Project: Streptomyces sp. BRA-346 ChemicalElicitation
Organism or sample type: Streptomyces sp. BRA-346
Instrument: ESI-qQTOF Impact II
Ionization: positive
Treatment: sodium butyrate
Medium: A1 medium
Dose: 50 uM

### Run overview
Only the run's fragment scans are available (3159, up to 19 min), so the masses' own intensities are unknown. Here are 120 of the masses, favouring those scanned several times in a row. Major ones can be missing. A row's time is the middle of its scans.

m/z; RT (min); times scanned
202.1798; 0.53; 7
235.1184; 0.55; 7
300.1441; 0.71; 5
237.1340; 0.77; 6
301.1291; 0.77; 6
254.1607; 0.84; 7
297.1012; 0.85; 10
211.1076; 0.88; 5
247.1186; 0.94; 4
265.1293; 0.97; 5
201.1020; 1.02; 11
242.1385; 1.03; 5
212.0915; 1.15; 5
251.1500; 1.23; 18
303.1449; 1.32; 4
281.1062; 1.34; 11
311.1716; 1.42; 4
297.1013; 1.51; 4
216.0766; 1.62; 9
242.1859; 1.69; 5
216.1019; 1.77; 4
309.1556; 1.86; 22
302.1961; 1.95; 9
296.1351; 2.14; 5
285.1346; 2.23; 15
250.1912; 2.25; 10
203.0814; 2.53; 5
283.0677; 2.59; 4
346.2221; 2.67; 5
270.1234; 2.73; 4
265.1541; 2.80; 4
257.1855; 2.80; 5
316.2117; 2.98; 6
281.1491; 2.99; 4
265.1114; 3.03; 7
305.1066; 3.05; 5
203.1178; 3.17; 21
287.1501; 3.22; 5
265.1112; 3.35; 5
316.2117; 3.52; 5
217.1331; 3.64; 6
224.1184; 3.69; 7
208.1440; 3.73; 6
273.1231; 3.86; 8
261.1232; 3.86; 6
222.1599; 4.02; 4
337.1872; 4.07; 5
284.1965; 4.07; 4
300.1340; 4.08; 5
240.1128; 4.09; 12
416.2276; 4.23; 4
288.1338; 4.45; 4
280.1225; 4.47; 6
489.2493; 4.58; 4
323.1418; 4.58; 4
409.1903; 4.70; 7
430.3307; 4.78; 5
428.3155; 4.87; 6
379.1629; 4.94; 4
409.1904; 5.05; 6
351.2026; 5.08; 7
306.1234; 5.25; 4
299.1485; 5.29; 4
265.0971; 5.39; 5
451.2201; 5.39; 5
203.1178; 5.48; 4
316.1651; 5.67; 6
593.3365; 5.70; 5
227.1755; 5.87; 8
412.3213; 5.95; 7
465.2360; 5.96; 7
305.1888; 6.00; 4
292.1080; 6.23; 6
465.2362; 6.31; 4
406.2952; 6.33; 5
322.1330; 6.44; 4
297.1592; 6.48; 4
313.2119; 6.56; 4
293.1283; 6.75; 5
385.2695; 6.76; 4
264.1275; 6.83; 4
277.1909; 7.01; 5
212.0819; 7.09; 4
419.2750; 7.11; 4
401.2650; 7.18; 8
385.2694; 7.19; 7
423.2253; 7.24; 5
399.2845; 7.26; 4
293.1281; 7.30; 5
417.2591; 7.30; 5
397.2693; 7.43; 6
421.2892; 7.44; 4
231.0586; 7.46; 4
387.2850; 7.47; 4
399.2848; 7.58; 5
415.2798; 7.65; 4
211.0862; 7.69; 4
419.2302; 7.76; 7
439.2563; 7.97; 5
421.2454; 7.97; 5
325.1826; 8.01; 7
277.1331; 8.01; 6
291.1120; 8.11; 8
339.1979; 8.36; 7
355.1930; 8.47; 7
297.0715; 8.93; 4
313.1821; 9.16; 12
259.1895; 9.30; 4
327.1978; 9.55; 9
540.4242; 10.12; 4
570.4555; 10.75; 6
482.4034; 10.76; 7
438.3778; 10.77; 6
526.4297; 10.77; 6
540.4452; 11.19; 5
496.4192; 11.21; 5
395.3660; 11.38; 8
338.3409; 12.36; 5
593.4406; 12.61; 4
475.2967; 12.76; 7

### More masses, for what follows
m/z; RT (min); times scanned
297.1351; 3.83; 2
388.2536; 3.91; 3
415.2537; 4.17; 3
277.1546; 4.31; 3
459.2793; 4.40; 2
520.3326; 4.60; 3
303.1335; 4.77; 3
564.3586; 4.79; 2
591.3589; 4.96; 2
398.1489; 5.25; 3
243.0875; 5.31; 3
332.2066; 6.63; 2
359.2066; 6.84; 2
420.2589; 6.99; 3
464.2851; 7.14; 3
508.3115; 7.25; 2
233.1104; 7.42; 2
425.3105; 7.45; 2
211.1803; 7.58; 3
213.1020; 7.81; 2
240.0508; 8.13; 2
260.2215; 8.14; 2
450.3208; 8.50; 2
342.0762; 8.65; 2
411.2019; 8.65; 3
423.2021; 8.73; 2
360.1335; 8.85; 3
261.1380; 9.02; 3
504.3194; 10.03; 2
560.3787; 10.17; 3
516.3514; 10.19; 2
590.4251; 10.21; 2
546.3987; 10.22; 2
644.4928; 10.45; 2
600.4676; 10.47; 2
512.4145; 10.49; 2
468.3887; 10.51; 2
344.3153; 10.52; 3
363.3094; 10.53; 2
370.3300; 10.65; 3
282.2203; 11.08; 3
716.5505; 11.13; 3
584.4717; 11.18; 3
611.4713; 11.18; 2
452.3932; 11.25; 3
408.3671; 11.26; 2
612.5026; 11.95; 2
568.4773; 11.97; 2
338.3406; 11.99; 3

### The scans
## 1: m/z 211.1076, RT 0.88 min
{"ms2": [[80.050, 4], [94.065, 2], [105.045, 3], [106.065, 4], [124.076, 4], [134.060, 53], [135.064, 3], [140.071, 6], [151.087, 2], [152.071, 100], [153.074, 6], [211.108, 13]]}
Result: [M+H]+ of C10H14N2O3; best candidate, uncertain: CC(=O)NCc1c(CO)cnc(C)c1O. (p = 0.64). Likely class: Pyridines and derivatives.
Ranked candidates for C10H14N2O3 [M+H]+: 64% CC(=O)NCc1c(CO)cnc(C)c1O | 4% CC(=O)NCc1c(C)cc(C)n(O)c1=O | 4% CC(=O)OCc1cnc(C)c(O)c1CN | 28% other
Peak assignments: 106.065 C7H8N+ | 124.076 C7H10NO+ loss of C3H5NO2 | 134.060 C8H8NO+ loss of C2H7NO2 | 140.071 C7H10NO2+ loss of C3H5NO | 152.071 C8H10NO2+ loss of C2H5NO | 211.108 C10H15N2O3+ precursor

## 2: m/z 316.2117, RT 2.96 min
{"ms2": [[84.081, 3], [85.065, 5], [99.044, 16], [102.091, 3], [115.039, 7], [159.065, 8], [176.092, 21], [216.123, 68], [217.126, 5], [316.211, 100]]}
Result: [M+H]+ of C16H29NO5; best candidate, uncertain: COC(=O)CCC(=O)OCCN1C(C)(C)CC(O)CC1(C)C. (p = 0.65).
Ranked candidates for C16H29NO5 [M+H]+: 65% COC(=O)CCC(=O)OCCN1C(C)(C)CC(O)CC1(C)C | 6% C=C(CC(=O)OC)OOCCN1C(C)(C)CC(O)CC1(C)C | 3% COC(=O)CCC(=O)OCCN1C(C)(C)CCC(O)C1(C)C | 26% other
Peak assignments: 84.081 C5H10N+ | 85.065 C5H9O+ | 99.044 C5H7O2+ | 102.091 C5H12NO+ | 115.039 C5H7O3+ | 159.065 C7H11O4+ | 176.092 C7H14NO4+ | 216.123 C10H18NO4+ | 316.211 C16H30NO5+ precursor

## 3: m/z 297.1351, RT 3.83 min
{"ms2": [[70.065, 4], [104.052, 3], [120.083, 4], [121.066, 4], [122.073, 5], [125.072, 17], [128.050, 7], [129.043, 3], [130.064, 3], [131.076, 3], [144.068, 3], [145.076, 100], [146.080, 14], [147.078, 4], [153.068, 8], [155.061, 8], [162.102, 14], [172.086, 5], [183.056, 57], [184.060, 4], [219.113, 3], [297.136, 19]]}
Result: [M+H]+ of C16H16N4O2; a weak lead is O=C1NC(Cc2ncnc3ccccc23)C(=O)N2CCCC12 or something close to it. (p = 0.63). Likely class: Carboxylic acids and derivatives.
Peak assignments: 70.065 C4H8N+ | 125.072 C6H9N2O+ | 128.050 C9H6N+ | 145.076 C9H9N2+ | 155.061 C10H7N2+ | 162.102 C9H12N3+ | 172.086 C10H10N3+ | 183.056 C11H7N2O+ | 297.136 C16H17N4O2+ precursor

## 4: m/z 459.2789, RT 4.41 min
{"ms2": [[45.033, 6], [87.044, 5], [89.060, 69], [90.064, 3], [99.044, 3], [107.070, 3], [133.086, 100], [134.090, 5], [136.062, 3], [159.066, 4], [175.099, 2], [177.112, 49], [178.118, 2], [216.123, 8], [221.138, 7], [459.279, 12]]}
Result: Level 3: C20H42O11 | [M+H]+ | decaethylene glycol or isomer | OCCOCCOCCOCCOCCOCCOCCOCCOCCOCCO.
Peak assignments: 87.044 C4H7O2+ | 89.060 C4H9O2+ | 107.070 C4H11O3+ | 133.086 C6H13O3+ | 177.112 C8H17O4+ | 221.138 C10H21O5+ | 459.279 C20H43O11+ precursor

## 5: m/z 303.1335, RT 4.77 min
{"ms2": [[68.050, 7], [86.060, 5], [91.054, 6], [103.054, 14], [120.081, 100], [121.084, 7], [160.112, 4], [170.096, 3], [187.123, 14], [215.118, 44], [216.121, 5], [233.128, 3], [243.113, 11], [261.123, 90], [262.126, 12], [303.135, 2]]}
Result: [M+H]+ of C16H18N2O4; a weak lead is Nigrosporaamide A, CC(=O)OC1CC2C(=O)NC(Cc3ccccc3)C(=O)N2C1 or something close to it. (p = 0.63). Likely class: Carboxylic acids and derivatives.
Peak assignments: 68.050 C4H6N+ | 86.060 C4H8NO+ | 91.054 C7H7+ | 103.054 C8H7+ | 120.081 C8H10N+ | 160.112 C11H14N+ | 187.123 C12H15N2+ | 215.118 C13H15N2O+ loss of C3H4O3 | 243.113 C14H15N2O2+ loss of C2H4O2 | 261.123 C14H17N2O3+ loss of C2H2O | 303.135 C16H19N2O4+ precursor

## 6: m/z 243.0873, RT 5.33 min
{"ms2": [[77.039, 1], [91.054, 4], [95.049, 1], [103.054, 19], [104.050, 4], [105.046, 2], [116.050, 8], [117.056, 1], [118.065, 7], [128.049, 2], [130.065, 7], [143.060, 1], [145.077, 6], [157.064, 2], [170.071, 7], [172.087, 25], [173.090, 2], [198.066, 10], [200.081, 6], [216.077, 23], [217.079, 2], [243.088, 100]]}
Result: Putatively lumichrome (C12H10N4O2, [M+H]+): Cc1cc2nc3[nH]c(=O)[nH]c(=O)c3nc2cc1C Isomers are not excluded. (Organoheterocyclic compounds > Pteridines and derivatives).
Peak assignments: 91.054 C7H7+ | 95.049 C6H7O+ | 103.054 C8H7+ | 104.050 C7H6N+ | 116.050 C8H6N+ | 118.065 C8H8N+ | 130.065 C9H8N+ | 143.060 C9H7N2+ | 145.077 C9H9N2+ loss of C3H2N2O2 | 170.071 C10H8N3+ loss of C2H3NO2 | 172.087 C10H10N3+ loss of C2HNO2 | 198.066 C11H8N3O+ loss of CH3NO | 200.081 C11H10N3O+ loss of HNCO | 216.077 C11H10N3O2+ loss of HCN | 243.088 C12H11N4O2+ precursor

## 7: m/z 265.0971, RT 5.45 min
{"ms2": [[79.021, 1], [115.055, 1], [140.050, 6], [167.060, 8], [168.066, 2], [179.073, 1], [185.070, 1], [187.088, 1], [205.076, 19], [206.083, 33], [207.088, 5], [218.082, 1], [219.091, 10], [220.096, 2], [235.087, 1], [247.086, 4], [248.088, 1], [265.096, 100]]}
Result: [M+H]+ of C16H12N2O2, probably Perlolyrine, OCc1ccc(-c2nccc3c2[nH]c2ccccc23)o1. (p = 0.77).
Ranked candidates for C16H12N2O2 [M+H]+: 77% Perlolyrine, OCc1ccc(-c2nccc3c2[nH]c2ccccc23)o1 | 3% [2-(9H-pyrido[3,4-b]indol-1-yl)furan-3-yl]methanol, OCc1ccoc1-c1nccc2c1[nH]c1ccccc12 | 20% other
Peak assignments: 140.050 C10H6N+ | 167.060 C11H7N2+ (*c1nccc2c1[nH]c1ccccc12) | 205.076 C14H9N2+ loss of C2H4O2 | 206.083 C14H10N2+• | 219.091 C15H11N2+ loss of CH2O2 | 247.086 C16H11N2O+ loss of H2O | 265.096 C16H13N2O2+ precursor

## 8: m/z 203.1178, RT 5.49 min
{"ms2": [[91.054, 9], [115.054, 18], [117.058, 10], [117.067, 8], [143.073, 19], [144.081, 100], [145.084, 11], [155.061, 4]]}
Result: Level 2: N-Acetyltryptamine | C12H14N2O | [M+H]+ | CC(=O)NCCc1c[nH]c2ccccc12.
Peak assignments: 91.054 C7H7+ | 115.054 C9H7+ loss of C3H8N2O | 117.058 C8H7N+• | 143.073 C10H9N+• | 144.081 C10H10N+ (*CCc1c[nH]c2ccccc12) | 155.061 C10H7N2+

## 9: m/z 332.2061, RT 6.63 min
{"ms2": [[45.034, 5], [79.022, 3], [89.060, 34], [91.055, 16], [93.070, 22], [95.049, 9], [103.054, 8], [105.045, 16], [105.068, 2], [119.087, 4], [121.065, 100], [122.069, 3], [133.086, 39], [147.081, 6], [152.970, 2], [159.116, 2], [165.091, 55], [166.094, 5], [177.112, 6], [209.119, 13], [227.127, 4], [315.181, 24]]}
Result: [M+NH4]+ of C16H26O6, probably 2-[2-[2-[2-(2-phenoxyethoxy)ethoxy]ethoxy]ethoxy]ethanol, OCCOCCOCCOCCOCCOc1ccccc1. (p = 0.75). Likely class: Phenol ethers.
Ranked candidates for C16H26O6 [M+NH4]+: 75% 2-[2-[2-[2-(2-phenoxyethoxy)ethoxy]ethoxy]ethoxy]ethanol, OCCOCCOCCOCCOCCOc1ccccc1 | 25% other
Peak assignments: 45.034 C2H5O+ | 89.060 C4H9O2+ (*CCOCCO) | 93.070 C7H9+ | 95.049 C6H7O+ (*Oc1ccccc1) | 103.054 C8H7+ | 121.065 C8H9O+ (*CCOc1ccccc1) | 133.086 C6H13O3+ (*CCOCCOCCO) | 147.081 C10H11O+ | 165.091 C10H13O2+ (*CCOCCOc1ccccc1) | 177.112 C8H17O4+ (*CCOCCOCCOCCO) | 227.127 C12H19O4+ (*OCCOCCOCCOc1ccccc1) | 315.181 C16H27O6+ loss of NH3

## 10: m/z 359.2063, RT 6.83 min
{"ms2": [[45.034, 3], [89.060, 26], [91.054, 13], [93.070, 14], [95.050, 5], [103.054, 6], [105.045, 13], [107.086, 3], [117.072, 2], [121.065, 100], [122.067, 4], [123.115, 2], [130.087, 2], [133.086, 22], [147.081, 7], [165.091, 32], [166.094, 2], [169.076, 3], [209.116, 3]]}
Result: [M+H]+ of C18H30O7; best candidate, uncertain: OCCOCCOCCOCCOCCOCCOc1ccccc1. (p = 0.66). Likely class: Phenol ethers.
Ranked candidates for C18H30O7 [M+H]+: 66% OCCOCCOCCOCCOCCOCCOc1ccccc1 | 34% other
Peak assignments: 89.060 C4H9O2+ | 91.054 C7H7+ | 93.070 C7H9+ | 95.050 C6H7O+ | 103.054 C8H7+ | 121.065 C8H9O+ | 133.086 C6H13O3+ | 147.081 C10H11O+ | 165.091 C10H13O2+

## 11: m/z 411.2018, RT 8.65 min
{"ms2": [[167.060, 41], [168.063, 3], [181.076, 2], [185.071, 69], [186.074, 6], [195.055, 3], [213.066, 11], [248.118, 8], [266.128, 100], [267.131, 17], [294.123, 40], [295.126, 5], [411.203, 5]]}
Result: [M+H]+ of C22H26N4O4; probably CC(C)C(NC(=O)C(NC(=O)c1cc2c(cn1)[nH]c1ccccc12)C(C)C)C(=O)O or a near isomer. (p = 0.74). Likely class: Carboxylic acids and derivatives.
Peak assignments: 167.060 C11H7N2+ | 185.071 C11H9N2O+ | 213.066 C12H9N2O2+ | 248.118 C16H14N3+ | 266.128 C16H16N3O+ | 294.123 C17H16N3O2+ | 411.203 C22H27N4O4+ precursor

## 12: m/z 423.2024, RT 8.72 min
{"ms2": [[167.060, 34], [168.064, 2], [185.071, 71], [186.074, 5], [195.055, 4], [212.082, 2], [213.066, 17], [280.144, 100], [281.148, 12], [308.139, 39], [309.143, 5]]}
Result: [M+H]+ of C23H26N4O4; a weak lead is CC(C)CC(NC(=O)c1cc2c(cn1)[nH]c1ccccc12)C(=O)N1CCCC1C(=O)O or something close to it. (p = 0.66). Likely class: Carboxylic acids and derivatives.
Peak assignments: 167.060 C11H7N2+ | 185.071 C11H9N2O+ | 213.066 C12H9N2O2+ | 280.144 C17H18N3O+ | 308.139 C18H18N3O2+

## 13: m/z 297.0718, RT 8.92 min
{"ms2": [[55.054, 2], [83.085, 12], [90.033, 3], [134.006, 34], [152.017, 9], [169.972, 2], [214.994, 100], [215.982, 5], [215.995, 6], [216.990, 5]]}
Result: [M+H]+ of C13H16N2O2S2; best candidate, uncertain: N-cyclohexyl-1,3-benzothiazole-2-sulfonamide, O=S(=O)(NC1CCCCC1)c1nc2ccccc2s1. (p = 0.57). Likely class: Benzothiazoles.
Ranked candidates for C13H16N2O2S2 [M+H]+: 57% N-cyclohexyl-1,3-benzothiazole-2-sulfonamide, O=S(=O)(NC1CCCCC1)c1nc2ccccc2s1 | 43% other
Peak assignments: 83.085 C6H11+ | 134.006 C7H4NS+ | 152.017 C7H6NOS+ | 214.994 C7H7N2O2S2+ loss of C6H10

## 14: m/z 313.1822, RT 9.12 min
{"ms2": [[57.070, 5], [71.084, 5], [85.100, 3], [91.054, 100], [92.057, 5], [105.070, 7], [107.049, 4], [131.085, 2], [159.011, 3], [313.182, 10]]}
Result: [M+H]+ of C17H28O3S; probably 4-undecylbenzenesulfonic acid, CCCCCCCCCCCc1ccc(S(=O)(=O)O)cc1 or a near isomer. (p = 0.75). Likely class: Benzene and substituted derivatives.
Peak assignments: 57.070 C4H9+ | 91.054 C7H7+ | 105.070 C8H9+ | 313.182 C17H29O3S+ precursor

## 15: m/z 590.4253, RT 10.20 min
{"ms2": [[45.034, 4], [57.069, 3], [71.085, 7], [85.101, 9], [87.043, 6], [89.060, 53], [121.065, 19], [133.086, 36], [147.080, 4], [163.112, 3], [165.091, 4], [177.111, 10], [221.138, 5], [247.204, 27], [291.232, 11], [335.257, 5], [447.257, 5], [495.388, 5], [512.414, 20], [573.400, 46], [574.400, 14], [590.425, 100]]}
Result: [M+NH4]+ of C31H56O9; a weak lead is CCCCCCCCCc1ccc(OCCOCCOCCOCCOCCOCCOCCOCCO)cc1 or something close to it. (p = 0.52). Likely class: Phenol ethers.
Ranked candidates for C31H56O9 [M+NH4]+: 42% CCCCCCCCCc1ccc(OCCOCCOCCOCCOCCOCCOCCOCCO)cc1 | 7% CCCCCCC(C)(C)c1ccc(OCCOCCOCCOCCOCCOCCOCCOCCO)cc1 | 3% CCC(C)CCC(CC)c1ccc(OCCOCCOCCOCCOCCOCCOCCOCCO)cc1 | 48% other
Peak assignments: 45.034 C2H5O+ | 57.069 C4H9+ | 71.085 C5H11+ | 85.101 C6H13+ | 87.043 C4H7O2+ | 121.065 C8H9O+ | 147.080 C10H11O+ | 163.112 C11H15O+ | 165.091 C10H13O2+ | 247.204 C17H27O+ | 291.232 C19H31O2+ | 447.257 C22H39O9+ | 495.388 C26H55O8+ loss of C5H5NO | 573.400 C31H57O9+ loss of NH3 | 590.425 C31H60NO9+ precursor

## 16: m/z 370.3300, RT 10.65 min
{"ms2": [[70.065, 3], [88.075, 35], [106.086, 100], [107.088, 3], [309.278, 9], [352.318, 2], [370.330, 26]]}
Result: Tentative: FA 18:1 amide of diethanolamine (C22H43NO3, [M+H]+).
Peak assignments: 70.065 C4H8N+ | 88.075 C4H10NO+ | 106.086 C4H12NO2+ | 309.278 C20H37O2+ loss of C2H7NO | 370.330 C22H44NO3+ precursor

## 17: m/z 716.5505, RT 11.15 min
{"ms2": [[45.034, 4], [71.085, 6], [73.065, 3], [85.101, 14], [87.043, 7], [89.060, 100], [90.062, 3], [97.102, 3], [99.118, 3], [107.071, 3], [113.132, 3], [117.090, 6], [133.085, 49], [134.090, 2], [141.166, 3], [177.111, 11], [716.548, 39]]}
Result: [M+NH4]+ of C36H74O12; a weak lead is CCCCCCCCCCCCCCOCCOCCOCCOCCOCCOCCOCCOCCOCCOCCOCCO or something close to it. (p = 0.55). Likely class: Organooxygen compounds.
Peak assignments: 45.034 C2H5O+ | 71.085 C5H11+ | 85.101 C6H13+ | 87.043 C4H7O2+ | 89.060 C4H9O2+ | 117.090 C6H13O2+ | 133.085 C6H13O3+ | 716.548 C36H78NO12+ precursor

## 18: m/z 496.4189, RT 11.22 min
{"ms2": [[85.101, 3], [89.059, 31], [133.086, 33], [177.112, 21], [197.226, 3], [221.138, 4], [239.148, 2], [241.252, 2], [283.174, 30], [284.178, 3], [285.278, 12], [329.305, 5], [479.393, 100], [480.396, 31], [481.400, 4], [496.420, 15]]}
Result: [M+NH4]+ of C26H54O7; a weak lead is 3,6,9,12,15,18-Hexaoxadotriacontan-1-ol, CCCCCCCCCCCCCCOCCOCCOCCOCCOCCOCCO or something close to it. (p = 0.67). Likely class: Organooxygen compounds.
Peak assignments: 283.174 C12H27O7+ | 479.393 C26H55O7+ loss of NH3 | 496.420 C26H58NO7+ precursor

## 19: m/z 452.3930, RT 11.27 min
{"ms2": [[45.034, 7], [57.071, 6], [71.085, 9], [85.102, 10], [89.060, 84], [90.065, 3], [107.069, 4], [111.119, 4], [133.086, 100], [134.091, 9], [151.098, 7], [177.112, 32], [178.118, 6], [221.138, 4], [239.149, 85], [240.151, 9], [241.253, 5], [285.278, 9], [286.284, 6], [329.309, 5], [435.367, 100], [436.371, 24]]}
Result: [M+NH4]+ of C24H50O6; probably CCCCCCCCCCCCCCOCCOCCOCCOCCOCCO or a near isomer. (p = 0.72). Likely class: Organooxygen compounds.
Peak assignments: 45.034 C2H5O+ | 57.071 C4H9+ | 71.085 C5H11+ | 85.102 C6H13+ | 239.149 C10H23O6+ | 241.253 C16H33O+ | 435.367 C24H51O6+ loss of NH3

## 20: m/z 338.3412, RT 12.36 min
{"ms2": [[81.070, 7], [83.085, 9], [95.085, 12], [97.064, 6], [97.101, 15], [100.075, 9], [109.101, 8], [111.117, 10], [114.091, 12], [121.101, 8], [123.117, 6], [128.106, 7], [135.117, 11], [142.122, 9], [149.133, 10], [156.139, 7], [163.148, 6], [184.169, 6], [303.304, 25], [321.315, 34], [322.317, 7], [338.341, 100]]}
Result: C22H43NO, seen as [M+H]+: FA 22:1 amide.
Peak assignments: 81.070 C6H9+ | 83.085 C6H11+ | 95.085 C7H11+ | 97.064 C6H9O+ | 97.101 C7H13+ | 100.075 C5H10NO+ | 109.101 C8H13+ | 111.117 C8H15+ | 114.091 C6H12NO+ | 121.101 C9H13+ | 123.117 C9H15+ | 128.106 C7H14NO+ | 135.117 C10H15+ | 142.122 C8H16NO+ | 149.133 C11H17+ | 156.139 C9H18NO+ | 163.148 C12H19+ | 184.169 C11H22NO+ | 303.304 C22H39+ loss of H2O + NH3 | 321.315 C22H41O+ loss of NH3 | 338.341 C22H44NO+ precursor

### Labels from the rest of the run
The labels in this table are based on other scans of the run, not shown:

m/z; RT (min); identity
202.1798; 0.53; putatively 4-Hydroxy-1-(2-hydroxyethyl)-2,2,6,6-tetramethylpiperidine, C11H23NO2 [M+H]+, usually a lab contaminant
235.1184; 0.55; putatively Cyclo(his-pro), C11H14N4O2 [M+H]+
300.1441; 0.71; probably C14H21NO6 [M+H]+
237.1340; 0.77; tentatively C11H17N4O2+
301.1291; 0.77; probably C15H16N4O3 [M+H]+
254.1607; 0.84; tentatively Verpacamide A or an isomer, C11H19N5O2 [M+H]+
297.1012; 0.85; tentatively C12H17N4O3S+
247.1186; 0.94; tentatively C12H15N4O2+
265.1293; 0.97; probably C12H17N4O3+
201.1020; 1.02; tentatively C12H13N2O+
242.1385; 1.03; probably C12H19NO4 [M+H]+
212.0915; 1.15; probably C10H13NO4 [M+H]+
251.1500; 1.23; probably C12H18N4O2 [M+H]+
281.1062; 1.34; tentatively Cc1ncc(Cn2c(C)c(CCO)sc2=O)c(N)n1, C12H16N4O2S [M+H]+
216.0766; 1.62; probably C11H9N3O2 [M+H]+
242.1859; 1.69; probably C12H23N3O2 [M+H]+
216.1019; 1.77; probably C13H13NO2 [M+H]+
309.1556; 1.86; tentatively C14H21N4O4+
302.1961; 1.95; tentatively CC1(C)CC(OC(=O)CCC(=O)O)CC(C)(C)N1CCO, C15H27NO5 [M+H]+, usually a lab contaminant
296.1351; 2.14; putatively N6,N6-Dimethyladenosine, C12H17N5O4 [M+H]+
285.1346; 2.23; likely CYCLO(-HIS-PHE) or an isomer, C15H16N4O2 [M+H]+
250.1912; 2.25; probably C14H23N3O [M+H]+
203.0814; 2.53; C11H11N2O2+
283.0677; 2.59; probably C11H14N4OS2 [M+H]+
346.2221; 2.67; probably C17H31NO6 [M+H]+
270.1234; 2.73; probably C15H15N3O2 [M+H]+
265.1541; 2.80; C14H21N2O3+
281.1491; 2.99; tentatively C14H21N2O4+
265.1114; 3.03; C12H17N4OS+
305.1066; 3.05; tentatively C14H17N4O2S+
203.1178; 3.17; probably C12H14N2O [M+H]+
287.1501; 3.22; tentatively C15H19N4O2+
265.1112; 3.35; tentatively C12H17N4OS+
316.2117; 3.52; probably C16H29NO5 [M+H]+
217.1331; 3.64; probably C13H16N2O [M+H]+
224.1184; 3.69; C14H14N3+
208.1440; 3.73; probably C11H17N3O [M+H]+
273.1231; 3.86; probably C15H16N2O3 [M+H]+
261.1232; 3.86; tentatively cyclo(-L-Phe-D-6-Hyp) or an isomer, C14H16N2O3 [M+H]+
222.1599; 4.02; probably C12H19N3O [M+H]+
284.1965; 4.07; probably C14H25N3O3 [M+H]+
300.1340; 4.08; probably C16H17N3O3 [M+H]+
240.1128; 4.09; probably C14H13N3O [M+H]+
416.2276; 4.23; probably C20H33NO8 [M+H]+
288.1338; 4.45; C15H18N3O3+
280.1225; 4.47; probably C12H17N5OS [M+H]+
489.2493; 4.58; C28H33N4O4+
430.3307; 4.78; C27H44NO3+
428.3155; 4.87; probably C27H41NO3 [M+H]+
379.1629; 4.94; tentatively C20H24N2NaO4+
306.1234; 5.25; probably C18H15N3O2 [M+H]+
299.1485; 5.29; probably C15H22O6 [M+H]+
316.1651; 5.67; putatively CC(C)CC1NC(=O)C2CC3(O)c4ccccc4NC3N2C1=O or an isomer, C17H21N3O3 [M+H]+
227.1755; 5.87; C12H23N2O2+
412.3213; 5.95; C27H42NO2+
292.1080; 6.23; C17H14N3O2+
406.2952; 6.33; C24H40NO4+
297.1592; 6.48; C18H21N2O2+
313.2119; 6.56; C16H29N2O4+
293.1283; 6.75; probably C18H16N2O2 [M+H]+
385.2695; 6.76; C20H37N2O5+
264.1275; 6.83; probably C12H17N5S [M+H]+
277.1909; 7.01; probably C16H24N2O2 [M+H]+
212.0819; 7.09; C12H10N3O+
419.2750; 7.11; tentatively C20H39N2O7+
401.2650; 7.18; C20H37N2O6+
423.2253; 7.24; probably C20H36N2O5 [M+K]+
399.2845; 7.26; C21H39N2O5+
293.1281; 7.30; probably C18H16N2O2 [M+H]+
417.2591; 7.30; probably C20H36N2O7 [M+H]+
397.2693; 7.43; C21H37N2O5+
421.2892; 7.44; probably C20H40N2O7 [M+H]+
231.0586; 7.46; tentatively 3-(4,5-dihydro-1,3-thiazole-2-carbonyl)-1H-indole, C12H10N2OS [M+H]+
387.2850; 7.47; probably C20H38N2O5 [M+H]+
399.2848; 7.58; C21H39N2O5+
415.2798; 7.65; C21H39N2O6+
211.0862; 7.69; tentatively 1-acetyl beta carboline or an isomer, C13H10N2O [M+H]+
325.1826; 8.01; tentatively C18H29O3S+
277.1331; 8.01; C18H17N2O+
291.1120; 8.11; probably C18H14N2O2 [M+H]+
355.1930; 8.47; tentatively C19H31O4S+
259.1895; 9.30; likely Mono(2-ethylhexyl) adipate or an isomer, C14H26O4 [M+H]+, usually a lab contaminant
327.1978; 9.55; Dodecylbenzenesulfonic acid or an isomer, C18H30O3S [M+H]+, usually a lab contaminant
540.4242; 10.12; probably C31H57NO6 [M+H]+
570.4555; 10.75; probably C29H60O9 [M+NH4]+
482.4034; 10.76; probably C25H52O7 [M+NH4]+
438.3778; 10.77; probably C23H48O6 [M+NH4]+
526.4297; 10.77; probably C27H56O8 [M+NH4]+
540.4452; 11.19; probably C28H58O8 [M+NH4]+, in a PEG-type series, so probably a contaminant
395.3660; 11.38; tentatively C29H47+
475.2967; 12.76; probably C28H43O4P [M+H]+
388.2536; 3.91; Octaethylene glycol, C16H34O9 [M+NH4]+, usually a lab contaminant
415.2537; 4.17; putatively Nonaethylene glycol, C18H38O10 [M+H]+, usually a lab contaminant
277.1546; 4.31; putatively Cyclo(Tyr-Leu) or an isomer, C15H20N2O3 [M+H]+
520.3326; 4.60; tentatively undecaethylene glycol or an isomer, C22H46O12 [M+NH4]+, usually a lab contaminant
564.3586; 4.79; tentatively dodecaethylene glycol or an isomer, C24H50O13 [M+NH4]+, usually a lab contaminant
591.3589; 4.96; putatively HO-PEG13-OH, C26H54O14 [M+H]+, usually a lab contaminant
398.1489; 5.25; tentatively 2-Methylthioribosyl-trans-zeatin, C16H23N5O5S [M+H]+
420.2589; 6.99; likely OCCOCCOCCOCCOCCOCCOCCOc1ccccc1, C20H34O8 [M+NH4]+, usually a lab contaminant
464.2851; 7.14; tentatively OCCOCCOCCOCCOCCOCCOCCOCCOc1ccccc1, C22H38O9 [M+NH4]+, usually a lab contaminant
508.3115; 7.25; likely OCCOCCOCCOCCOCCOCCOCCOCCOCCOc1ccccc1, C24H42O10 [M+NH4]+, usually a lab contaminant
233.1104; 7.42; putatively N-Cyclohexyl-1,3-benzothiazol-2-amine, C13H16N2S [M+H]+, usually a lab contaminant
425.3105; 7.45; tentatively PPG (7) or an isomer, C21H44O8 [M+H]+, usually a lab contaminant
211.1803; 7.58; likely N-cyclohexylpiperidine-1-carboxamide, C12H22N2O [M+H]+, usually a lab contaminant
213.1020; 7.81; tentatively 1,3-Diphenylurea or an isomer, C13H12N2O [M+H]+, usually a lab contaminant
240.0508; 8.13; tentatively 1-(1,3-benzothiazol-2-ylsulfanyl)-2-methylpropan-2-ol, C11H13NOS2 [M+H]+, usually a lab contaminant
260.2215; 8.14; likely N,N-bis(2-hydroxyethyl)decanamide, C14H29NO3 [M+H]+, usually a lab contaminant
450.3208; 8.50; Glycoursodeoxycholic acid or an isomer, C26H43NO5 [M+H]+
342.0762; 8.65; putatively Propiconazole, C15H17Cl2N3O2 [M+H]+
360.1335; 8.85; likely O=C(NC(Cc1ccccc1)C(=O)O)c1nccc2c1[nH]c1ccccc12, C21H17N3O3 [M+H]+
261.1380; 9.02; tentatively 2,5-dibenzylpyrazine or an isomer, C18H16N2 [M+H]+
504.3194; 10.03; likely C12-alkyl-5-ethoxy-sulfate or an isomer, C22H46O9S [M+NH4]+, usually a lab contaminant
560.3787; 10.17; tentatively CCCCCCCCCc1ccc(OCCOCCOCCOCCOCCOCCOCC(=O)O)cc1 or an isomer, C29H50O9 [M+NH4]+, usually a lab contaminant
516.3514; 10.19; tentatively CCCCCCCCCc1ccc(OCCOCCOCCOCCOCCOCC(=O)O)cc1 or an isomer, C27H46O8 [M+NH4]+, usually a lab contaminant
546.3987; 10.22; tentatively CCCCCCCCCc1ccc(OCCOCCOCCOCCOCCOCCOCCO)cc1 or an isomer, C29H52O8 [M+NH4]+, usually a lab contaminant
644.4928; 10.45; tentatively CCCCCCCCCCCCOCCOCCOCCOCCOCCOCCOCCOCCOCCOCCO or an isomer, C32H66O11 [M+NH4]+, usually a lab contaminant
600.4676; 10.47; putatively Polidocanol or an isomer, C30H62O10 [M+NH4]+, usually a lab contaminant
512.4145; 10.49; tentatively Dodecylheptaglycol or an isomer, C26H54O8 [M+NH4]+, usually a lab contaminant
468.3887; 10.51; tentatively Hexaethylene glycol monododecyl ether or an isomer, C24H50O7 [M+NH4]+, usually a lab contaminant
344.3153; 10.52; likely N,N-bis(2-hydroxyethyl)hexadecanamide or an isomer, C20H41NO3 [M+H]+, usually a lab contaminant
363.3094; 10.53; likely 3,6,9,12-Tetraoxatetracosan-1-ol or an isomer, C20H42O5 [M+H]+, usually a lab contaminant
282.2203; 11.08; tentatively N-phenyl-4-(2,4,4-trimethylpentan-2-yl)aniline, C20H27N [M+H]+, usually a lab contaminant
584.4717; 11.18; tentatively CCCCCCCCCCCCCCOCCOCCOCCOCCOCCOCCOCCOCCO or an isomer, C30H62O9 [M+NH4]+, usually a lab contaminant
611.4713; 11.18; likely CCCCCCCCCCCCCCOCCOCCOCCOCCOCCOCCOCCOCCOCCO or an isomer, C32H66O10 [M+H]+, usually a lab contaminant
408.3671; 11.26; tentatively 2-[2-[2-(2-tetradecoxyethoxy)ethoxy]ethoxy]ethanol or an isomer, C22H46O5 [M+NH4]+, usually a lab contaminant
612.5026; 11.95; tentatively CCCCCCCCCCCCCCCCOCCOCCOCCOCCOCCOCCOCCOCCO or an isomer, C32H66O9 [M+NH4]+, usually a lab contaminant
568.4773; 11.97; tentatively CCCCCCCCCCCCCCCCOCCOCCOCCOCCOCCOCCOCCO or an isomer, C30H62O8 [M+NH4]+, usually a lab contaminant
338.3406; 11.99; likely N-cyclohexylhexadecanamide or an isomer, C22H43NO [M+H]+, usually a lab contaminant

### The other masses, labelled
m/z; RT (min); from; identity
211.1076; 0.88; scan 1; tentatively CC(=O)NCc1c(CO)cnc(C)c1O, C10H14N2O3 [M+H]+
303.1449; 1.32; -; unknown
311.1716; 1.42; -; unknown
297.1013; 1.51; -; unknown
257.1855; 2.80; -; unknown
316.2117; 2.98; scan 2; tentatively COC(=O)CCC(=O)OCCN1C(C)(C)CC(O)CC1(C)C, C16H29NO5 [M+H]+, usually a lab contaminant
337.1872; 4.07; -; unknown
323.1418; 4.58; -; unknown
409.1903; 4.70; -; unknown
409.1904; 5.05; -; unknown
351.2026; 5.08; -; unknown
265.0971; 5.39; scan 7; likely Perlolyrine, C16H12N2O2 [M+H]+
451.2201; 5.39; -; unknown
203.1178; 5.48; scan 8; putatively N-Acetyltryptamine, C12H14N2O [M+H]+
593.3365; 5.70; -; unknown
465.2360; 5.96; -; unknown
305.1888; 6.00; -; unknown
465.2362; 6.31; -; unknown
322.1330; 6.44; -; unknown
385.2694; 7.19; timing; probably [M+H]+ of the molecule that gives 423.2253 (C20H36N2O5)
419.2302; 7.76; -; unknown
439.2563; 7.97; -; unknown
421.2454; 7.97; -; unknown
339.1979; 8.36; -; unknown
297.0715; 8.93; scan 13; tentatively N-cyclohexyl-1,3-benzothiazole-2-sulfonamide, C13H16N2O2S2 [M+H]+, usually a lab contaminant
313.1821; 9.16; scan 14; likely 4-undecylbenzenesulfonic acid or an isomer, C17H28O3S [M+H]+, usually a lab contaminant
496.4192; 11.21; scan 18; tentatively 3,6,9,12,15,18-Hexaoxadotriacontan-1-ol or an isomer, C26H54O7 [M+NH4]+, usually a lab contaminant
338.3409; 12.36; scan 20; putatively FA 22:1 amide, C22H43NO [M+H]+, usually a lab contaminant
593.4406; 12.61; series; likely an ethoxylated polymer, one of a series with steps of C2H4O
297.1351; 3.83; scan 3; tentatively O=C1NC(Cc2ncnc3ccccc23)C(=O)N2CCCC12 or an isomer, C16H16N4O2 [M+H]+
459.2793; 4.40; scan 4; tentatively decaethylene glycol or an isomer, C20H42O11 [M+H]+, usually a lab contaminant
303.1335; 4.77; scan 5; tentatively Nigrosporaamide A or an isomer, C16H18N2O4 [M+H]+
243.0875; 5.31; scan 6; putatively lumichrome, C12H10N4O2 [M+H]+
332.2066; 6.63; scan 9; likely 2-[2-[2-[2-(2-phenoxyethoxy)ethoxy]ethoxy]ethoxy]ethanol, C16H26O6 [M+NH4]+, usually a lab contaminant
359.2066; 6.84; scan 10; tentatively OCCOCCOCCOCCOCCOCCOc1ccccc1, C18H30O7 [M+H]+, usually a lab contaminant
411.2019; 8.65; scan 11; likely CC(C)C(NC(=O)C(NC(=O)c1cc2c(cn1)[nH]c1ccccc12)C(C)C)C(=O)O or an isomer, C22H26N4O4 [M+H]+
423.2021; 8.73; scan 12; tentatively CC(C)CC(NC(=O)c1cc2c(cn1)[nH]c1ccccc12)C(=O)N1CCCC1C(=O)O or an isomer, C23H26N4O4 [M+H]+
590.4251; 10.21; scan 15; tentatively CCCCCCCCCc1ccc(OCCOCCOCCOCCOCCOCCOCCOCCO)cc1 or an isomer, C31H56O9 [M+NH4]+, usually a lab contaminant
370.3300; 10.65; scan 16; tentatively FA 18:1 amide of diethanolamine or an isomer, C22H43NO3 [M+H]+, usually a lab contaminant
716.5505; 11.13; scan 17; tentatively CCCCCCCCCCCCCCOCCOCCOCCOCCOCCOCCOCCOCCOCCOCCOCCO or an isomer, C36H74O12 [M+NH4]+, usually a lab contaminant
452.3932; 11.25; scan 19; likely CCCCCCCCCCCCCCOCCOCCOCCOCCOCCO or an isomer, C24H50O6 [M+NH4]+, usually a lab contaminant

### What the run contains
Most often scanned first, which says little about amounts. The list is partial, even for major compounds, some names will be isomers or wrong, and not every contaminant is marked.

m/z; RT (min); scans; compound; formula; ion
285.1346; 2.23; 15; likely CYCLO(-HIS-PHE) or an isomer; C15H16N4O2; [M+H]+
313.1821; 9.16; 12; likely 4-undecylbenzenesulfonic acid or an isomer, usually a lab contaminant; C17H28O3S; [M+H]+
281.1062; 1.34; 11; tentatively Cc1ncc(Cn2c(C)c(CCO)sc2=O)c(N)n1; C12H16N4O2S; [M+H]+
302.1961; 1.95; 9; tentatively CC1(C)CC(OC(=O)CCC(=O)O)CC(C)(C)N1CCO, usually a lab contaminant; C15H27NO5; [M+H]+
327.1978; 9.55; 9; Dodecylbenzenesulfonic acid or an isomer, usually a lab contaminant; C18H30O3S; [M+H]+
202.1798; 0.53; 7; putatively 4-Hydroxy-1-(2-hydroxyethyl)-2,2,6,6-tetramethylpiperidine, usually a lab contaminant; C11H23NO2; [M+H]+
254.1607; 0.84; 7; tentatively Verpacamide A or an isomer; C11H19N5O2; [M+H]+
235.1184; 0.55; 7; putatively Cyclo(his-pro); C11H14N4O2; [M+H]+
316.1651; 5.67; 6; putatively CC(C)CC1NC(=O)C2CC3(O)c4ccccc4NC3N2C1=O or an isomer; C17H21N3O3; [M+H]+
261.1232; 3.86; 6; tentatively cyclo(-L-Phe-D-6-Hyp) or an isomer; C14H16N2O3; [M+H]+
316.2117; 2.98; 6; tentatively COC(=O)CCC(=O)OCCN1C(C)(C)CC(O)CC1(C)C, usually a lab contaminant; C16H29NO5; [M+H]+
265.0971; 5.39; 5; likely Perlolyrine; C16H12N2O2; [M+H]+
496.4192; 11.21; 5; tentatively 3,6,9,12,15,18-Hexaoxadotriacontan-1-ol or an isomer, usually a lab contaminant; C26H54O7; [M+NH4]+
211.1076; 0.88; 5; tentatively CC(=O)NCc1c(CO)cnc(C)c1O; C10H14N2O3; [M+H]+
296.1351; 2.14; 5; putatively N6,N6-Dimethyladenosine; C12H17N5O4; [M+H]+
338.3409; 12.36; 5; putatively FA 22:1 amide, usually a lab contaminant; C22H43NO; [M+H]+
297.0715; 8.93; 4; tentatively N-cyclohexyl-1,3-benzothiazole-2-sulfonamide, usually a lab contaminant; C13H16N2O2S2; [M+H]+
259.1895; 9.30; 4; likely Mono(2-ethylhexyl) adipate or an isomer, usually a lab contaminant; C14H26O4; [M+H]+
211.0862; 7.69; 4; tentatively 1-acetyl beta carboline or an isomer; C13H10N2O; [M+H]+
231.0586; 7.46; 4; tentatively 3-(4,5-dihydro-1,3-thiazole-2-carbonyl)-1H-indole; C12H10N2OS; [M+H]+
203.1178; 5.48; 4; putatively N-Acetyltryptamine; C12H14N2O; [M+H]+
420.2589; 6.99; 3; likely OCCOCCOCCOCCOCCOCCOCCOc1ccccc1, usually a lab contaminant; C20H34O8; [M+NH4]+
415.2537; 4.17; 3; putatively Nonaethylene glycol, usually a lab contaminant; C18H38O10; [M+H]+
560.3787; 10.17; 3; tentatively CCCCCCCCCc1ccc(OCCOCCOCCOCCOCCOCCOCC(=O)O)cc1 or an isomer, usually a lab contaminant; C29H50O9; [M+NH4]+
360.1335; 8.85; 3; likely O=C(NC(Cc1ccccc1)C(=O)O)c1nccc2c1[nH]c1ccccc12; C21H17N3O3; [M+H]+
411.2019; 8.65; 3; likely CC(C)C(NC(=O)C(NC(=O)c1cc2c(cn1)[nH]c1ccccc12)C(C)C)C(=O)O or an isomer; C22H26N4O4; [M+H]+
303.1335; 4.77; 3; tentatively Nigrosporaamide A or an isomer; C16H18N2O4; [M+H]+
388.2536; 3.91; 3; Octaethylene glycol, usually a lab contaminant; C16H34O9; [M+NH4]+
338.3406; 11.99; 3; likely N-cyclohexylhexadecanamide or an isomer, usually a lab contaminant; C22H43NO; [M+H]+
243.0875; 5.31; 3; putatively lumichrome; C12H10N4O2; [M+H]+
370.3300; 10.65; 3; tentatively FA 18:1 amide of diethanolamine or an isomer, usually a lab contaminant; C22H43NO3; [M+H]+
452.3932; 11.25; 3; likely CCCCCCCCCCCCCCOCCOCCOCCOCCOCCO or an isomer, usually a lab contaminant; C24H50O6; [M+NH4]+
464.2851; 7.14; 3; tentatively OCCOCCOCCOCCOCCOCCOCCOCCOc1ccccc1, usually a lab contaminant; C22H38O9; [M+NH4]+
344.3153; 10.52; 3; likely N,N-bis(2-hydroxyethyl)hexadecanamide or an isomer, usually a lab contaminant; C20H41NO3; [M+H]+
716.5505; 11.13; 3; tentatively CCCCCCCCCCCCCCOCCOCCOCCOCCOCCOCCOCCOCCOCCOCCOCCO or an isomer, usually a lab contaminant; C36H74O12; [M+NH4]+
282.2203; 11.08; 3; tentatively N-phenyl-4-(2,4,4-trimethylpentan-2-yl)aniline, usually a lab contaminant; C20H27N; [M+H]+
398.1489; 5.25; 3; tentatively 2-Methylthioribosyl-trans-zeatin; C16H23N5O5S; [M+H]+
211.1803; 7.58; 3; likely N-cyclohexylpiperidine-1-carboxamide, usually a lab contaminant; C12H22N2O; [M+H]+
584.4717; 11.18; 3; tentatively CCCCCCCCCCCCCCOCCOCCOCCOCCOCCOCCOCCOCCO or an isomer, usually a lab contaminant; C30H62O9; [M+NH4]+
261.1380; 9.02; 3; tentatively 2,5-dibenzylpyrazine or an isomer; C18H16N2; [M+H]+
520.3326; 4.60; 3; tentatively undecaethylene glycol or an isomer, usually a lab contaminant; C22H46O12; [M+NH4]+
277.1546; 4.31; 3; putatively Cyclo(Tyr-Leu) or an isomer; C15H20N2O3; [M+H]+
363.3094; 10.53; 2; likely 3,6,9,12-Tetraoxatetracosan-1-ol or an isomer, usually a lab contaminant; C20H42O5; [M+H]+
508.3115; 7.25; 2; likely OCCOCCOCCOCCOCCOCCOCCOCCOCCOc1ccccc1, usually a lab contaminant; C24H42O10; [M+NH4]+
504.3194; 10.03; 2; likely C12-alkyl-5-ethoxy-sulfate or an isomer, usually a lab contaminant; C22H46O9S; [M+NH4]+
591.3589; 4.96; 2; putatively HO-PEG13-OH, usually a lab contaminant; C26H54O14; [M+H]+
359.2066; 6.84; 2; tentatively OCCOCCOCCOCCOCCOCCOc1ccccc1, usually a lab contaminant; C18H30O7; [M+H]+
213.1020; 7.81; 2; tentatively 1,3-Diphenylurea or an isomer, usually a lab contaminant; C13H12N2O; [M+H]+
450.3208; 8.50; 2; Glycoursodeoxycholic acid or an isomer; C26H43NO5; [M+H]+
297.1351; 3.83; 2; tentatively O=C1NC(Cc2ncnc3ccccc23)C(=O)N2CCCC12 or an isomer; C16H16N4O2; [M+H]+
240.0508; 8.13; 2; tentatively 1-(1,3-benzothiazol-2-ylsulfanyl)-2-methylpropan-2-ol, usually a lab contaminant; C11H13NOS2; [M+H]+
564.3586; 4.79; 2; tentatively dodecaethylene glycol or an isomer, usually a lab contaminant; C24H50O13; [M+NH4]+
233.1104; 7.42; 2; putatively N-Cyclohexyl-1,3-benzothiazol-2-amine, usually a lab contaminant; C13H16N2S; [M+H]+
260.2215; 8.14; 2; likely N,N-bis(2-hydroxyethyl)decanamide, usually a lab contaminant; C14H29NO3; [M+H]+
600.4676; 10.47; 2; putatively Polidocanol or an isomer, usually a lab contaminant; C30H62O10; [M+NH4]+
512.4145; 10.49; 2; tentatively Dodecylheptaglycol or an isomer, usually a lab contaminant; C26H54O8; [M+NH4]+
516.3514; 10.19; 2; tentatively CCCCCCCCCc1ccc(OCCOCCOCCOCCOCCOCC(=O)O)cc1 or an isomer, usually a lab contaminant; C27H46O8; [M+NH4]+
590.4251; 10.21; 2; tentatively CCCCCCCCCc1ccc(OCCOCCOCCOCCOCCOCCOCCOCCO)cc1 or an isomer, usually a lab contaminant; C31H56O9; [M+NH4]+
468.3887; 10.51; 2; tentatively Hexaethylene glycol monododecyl ether or an isomer, usually a lab contaminant; C24H50O7; [M+NH4]+
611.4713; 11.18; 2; likely CCCCCCCCCCCCCCOCCOCCOCCOCCOCCOCCOCCOCCOCCO or an isomer, usually a lab contaminant; C32H66O10; [M+H]+
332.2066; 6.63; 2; likely 2-[2-[2-[2-(2-phenoxyethoxy)ethoxy]ethoxy]ethoxy]ethanol, usually a lab contaminant; C16H26O6; [M+NH4]+
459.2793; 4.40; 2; tentatively decaethylene glycol or an isomer, usually a lab contaminant; C20H42O11; [M+H]+
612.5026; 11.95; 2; tentatively CCCCCCCCCCCCCCCCOCCOCCOCCOCCOCCOCCOCCOCCO or an isomer, usually a lab contaminant; C32H66O9; [M+NH4]+
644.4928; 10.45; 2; tentatively CCCCCCCCCCCCOCCOCCOCCOCCOCCOCCOCCOCCOCCOCCO or an isomer, usually a lab contaminant; C32H66O11; [M+NH4]+
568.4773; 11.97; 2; tentatively CCCCCCCCCCCCCCCCOCCOCCOCCOCCOCCOCCOCCO or an isomer, usually a lab contaminant; C30H62O8; [M+NH4]+
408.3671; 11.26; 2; tentatively 2-[2-[2-(2-tetradecoxyethoxy)ethoxy]ethoxy]ethanol or an isomer, usually a lab contaminant; C22H46O5; [M+NH4]+
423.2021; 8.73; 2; tentatively CC(C)CC(NC(=O)c1cc2c(cn1)[nH]c1ccccc12)C(=O)N1CCCC1C(=O)O or an isomer; C23H26N4O4; [M+H]+
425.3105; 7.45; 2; tentatively PPG (7) or an isomer, usually a lab contaminant; C21H44O8; [M+H]+
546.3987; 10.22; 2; tentatively CCCCCCCCCc1ccc(OCCOCCOCCOCCOCCOCCOCCO)cc1 or an isomer, usually a lab contaminant; C29H52O8; [M+NH4]+
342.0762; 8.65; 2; putatively Propiconazole; C15H17Cl2N3O2; [M+H]+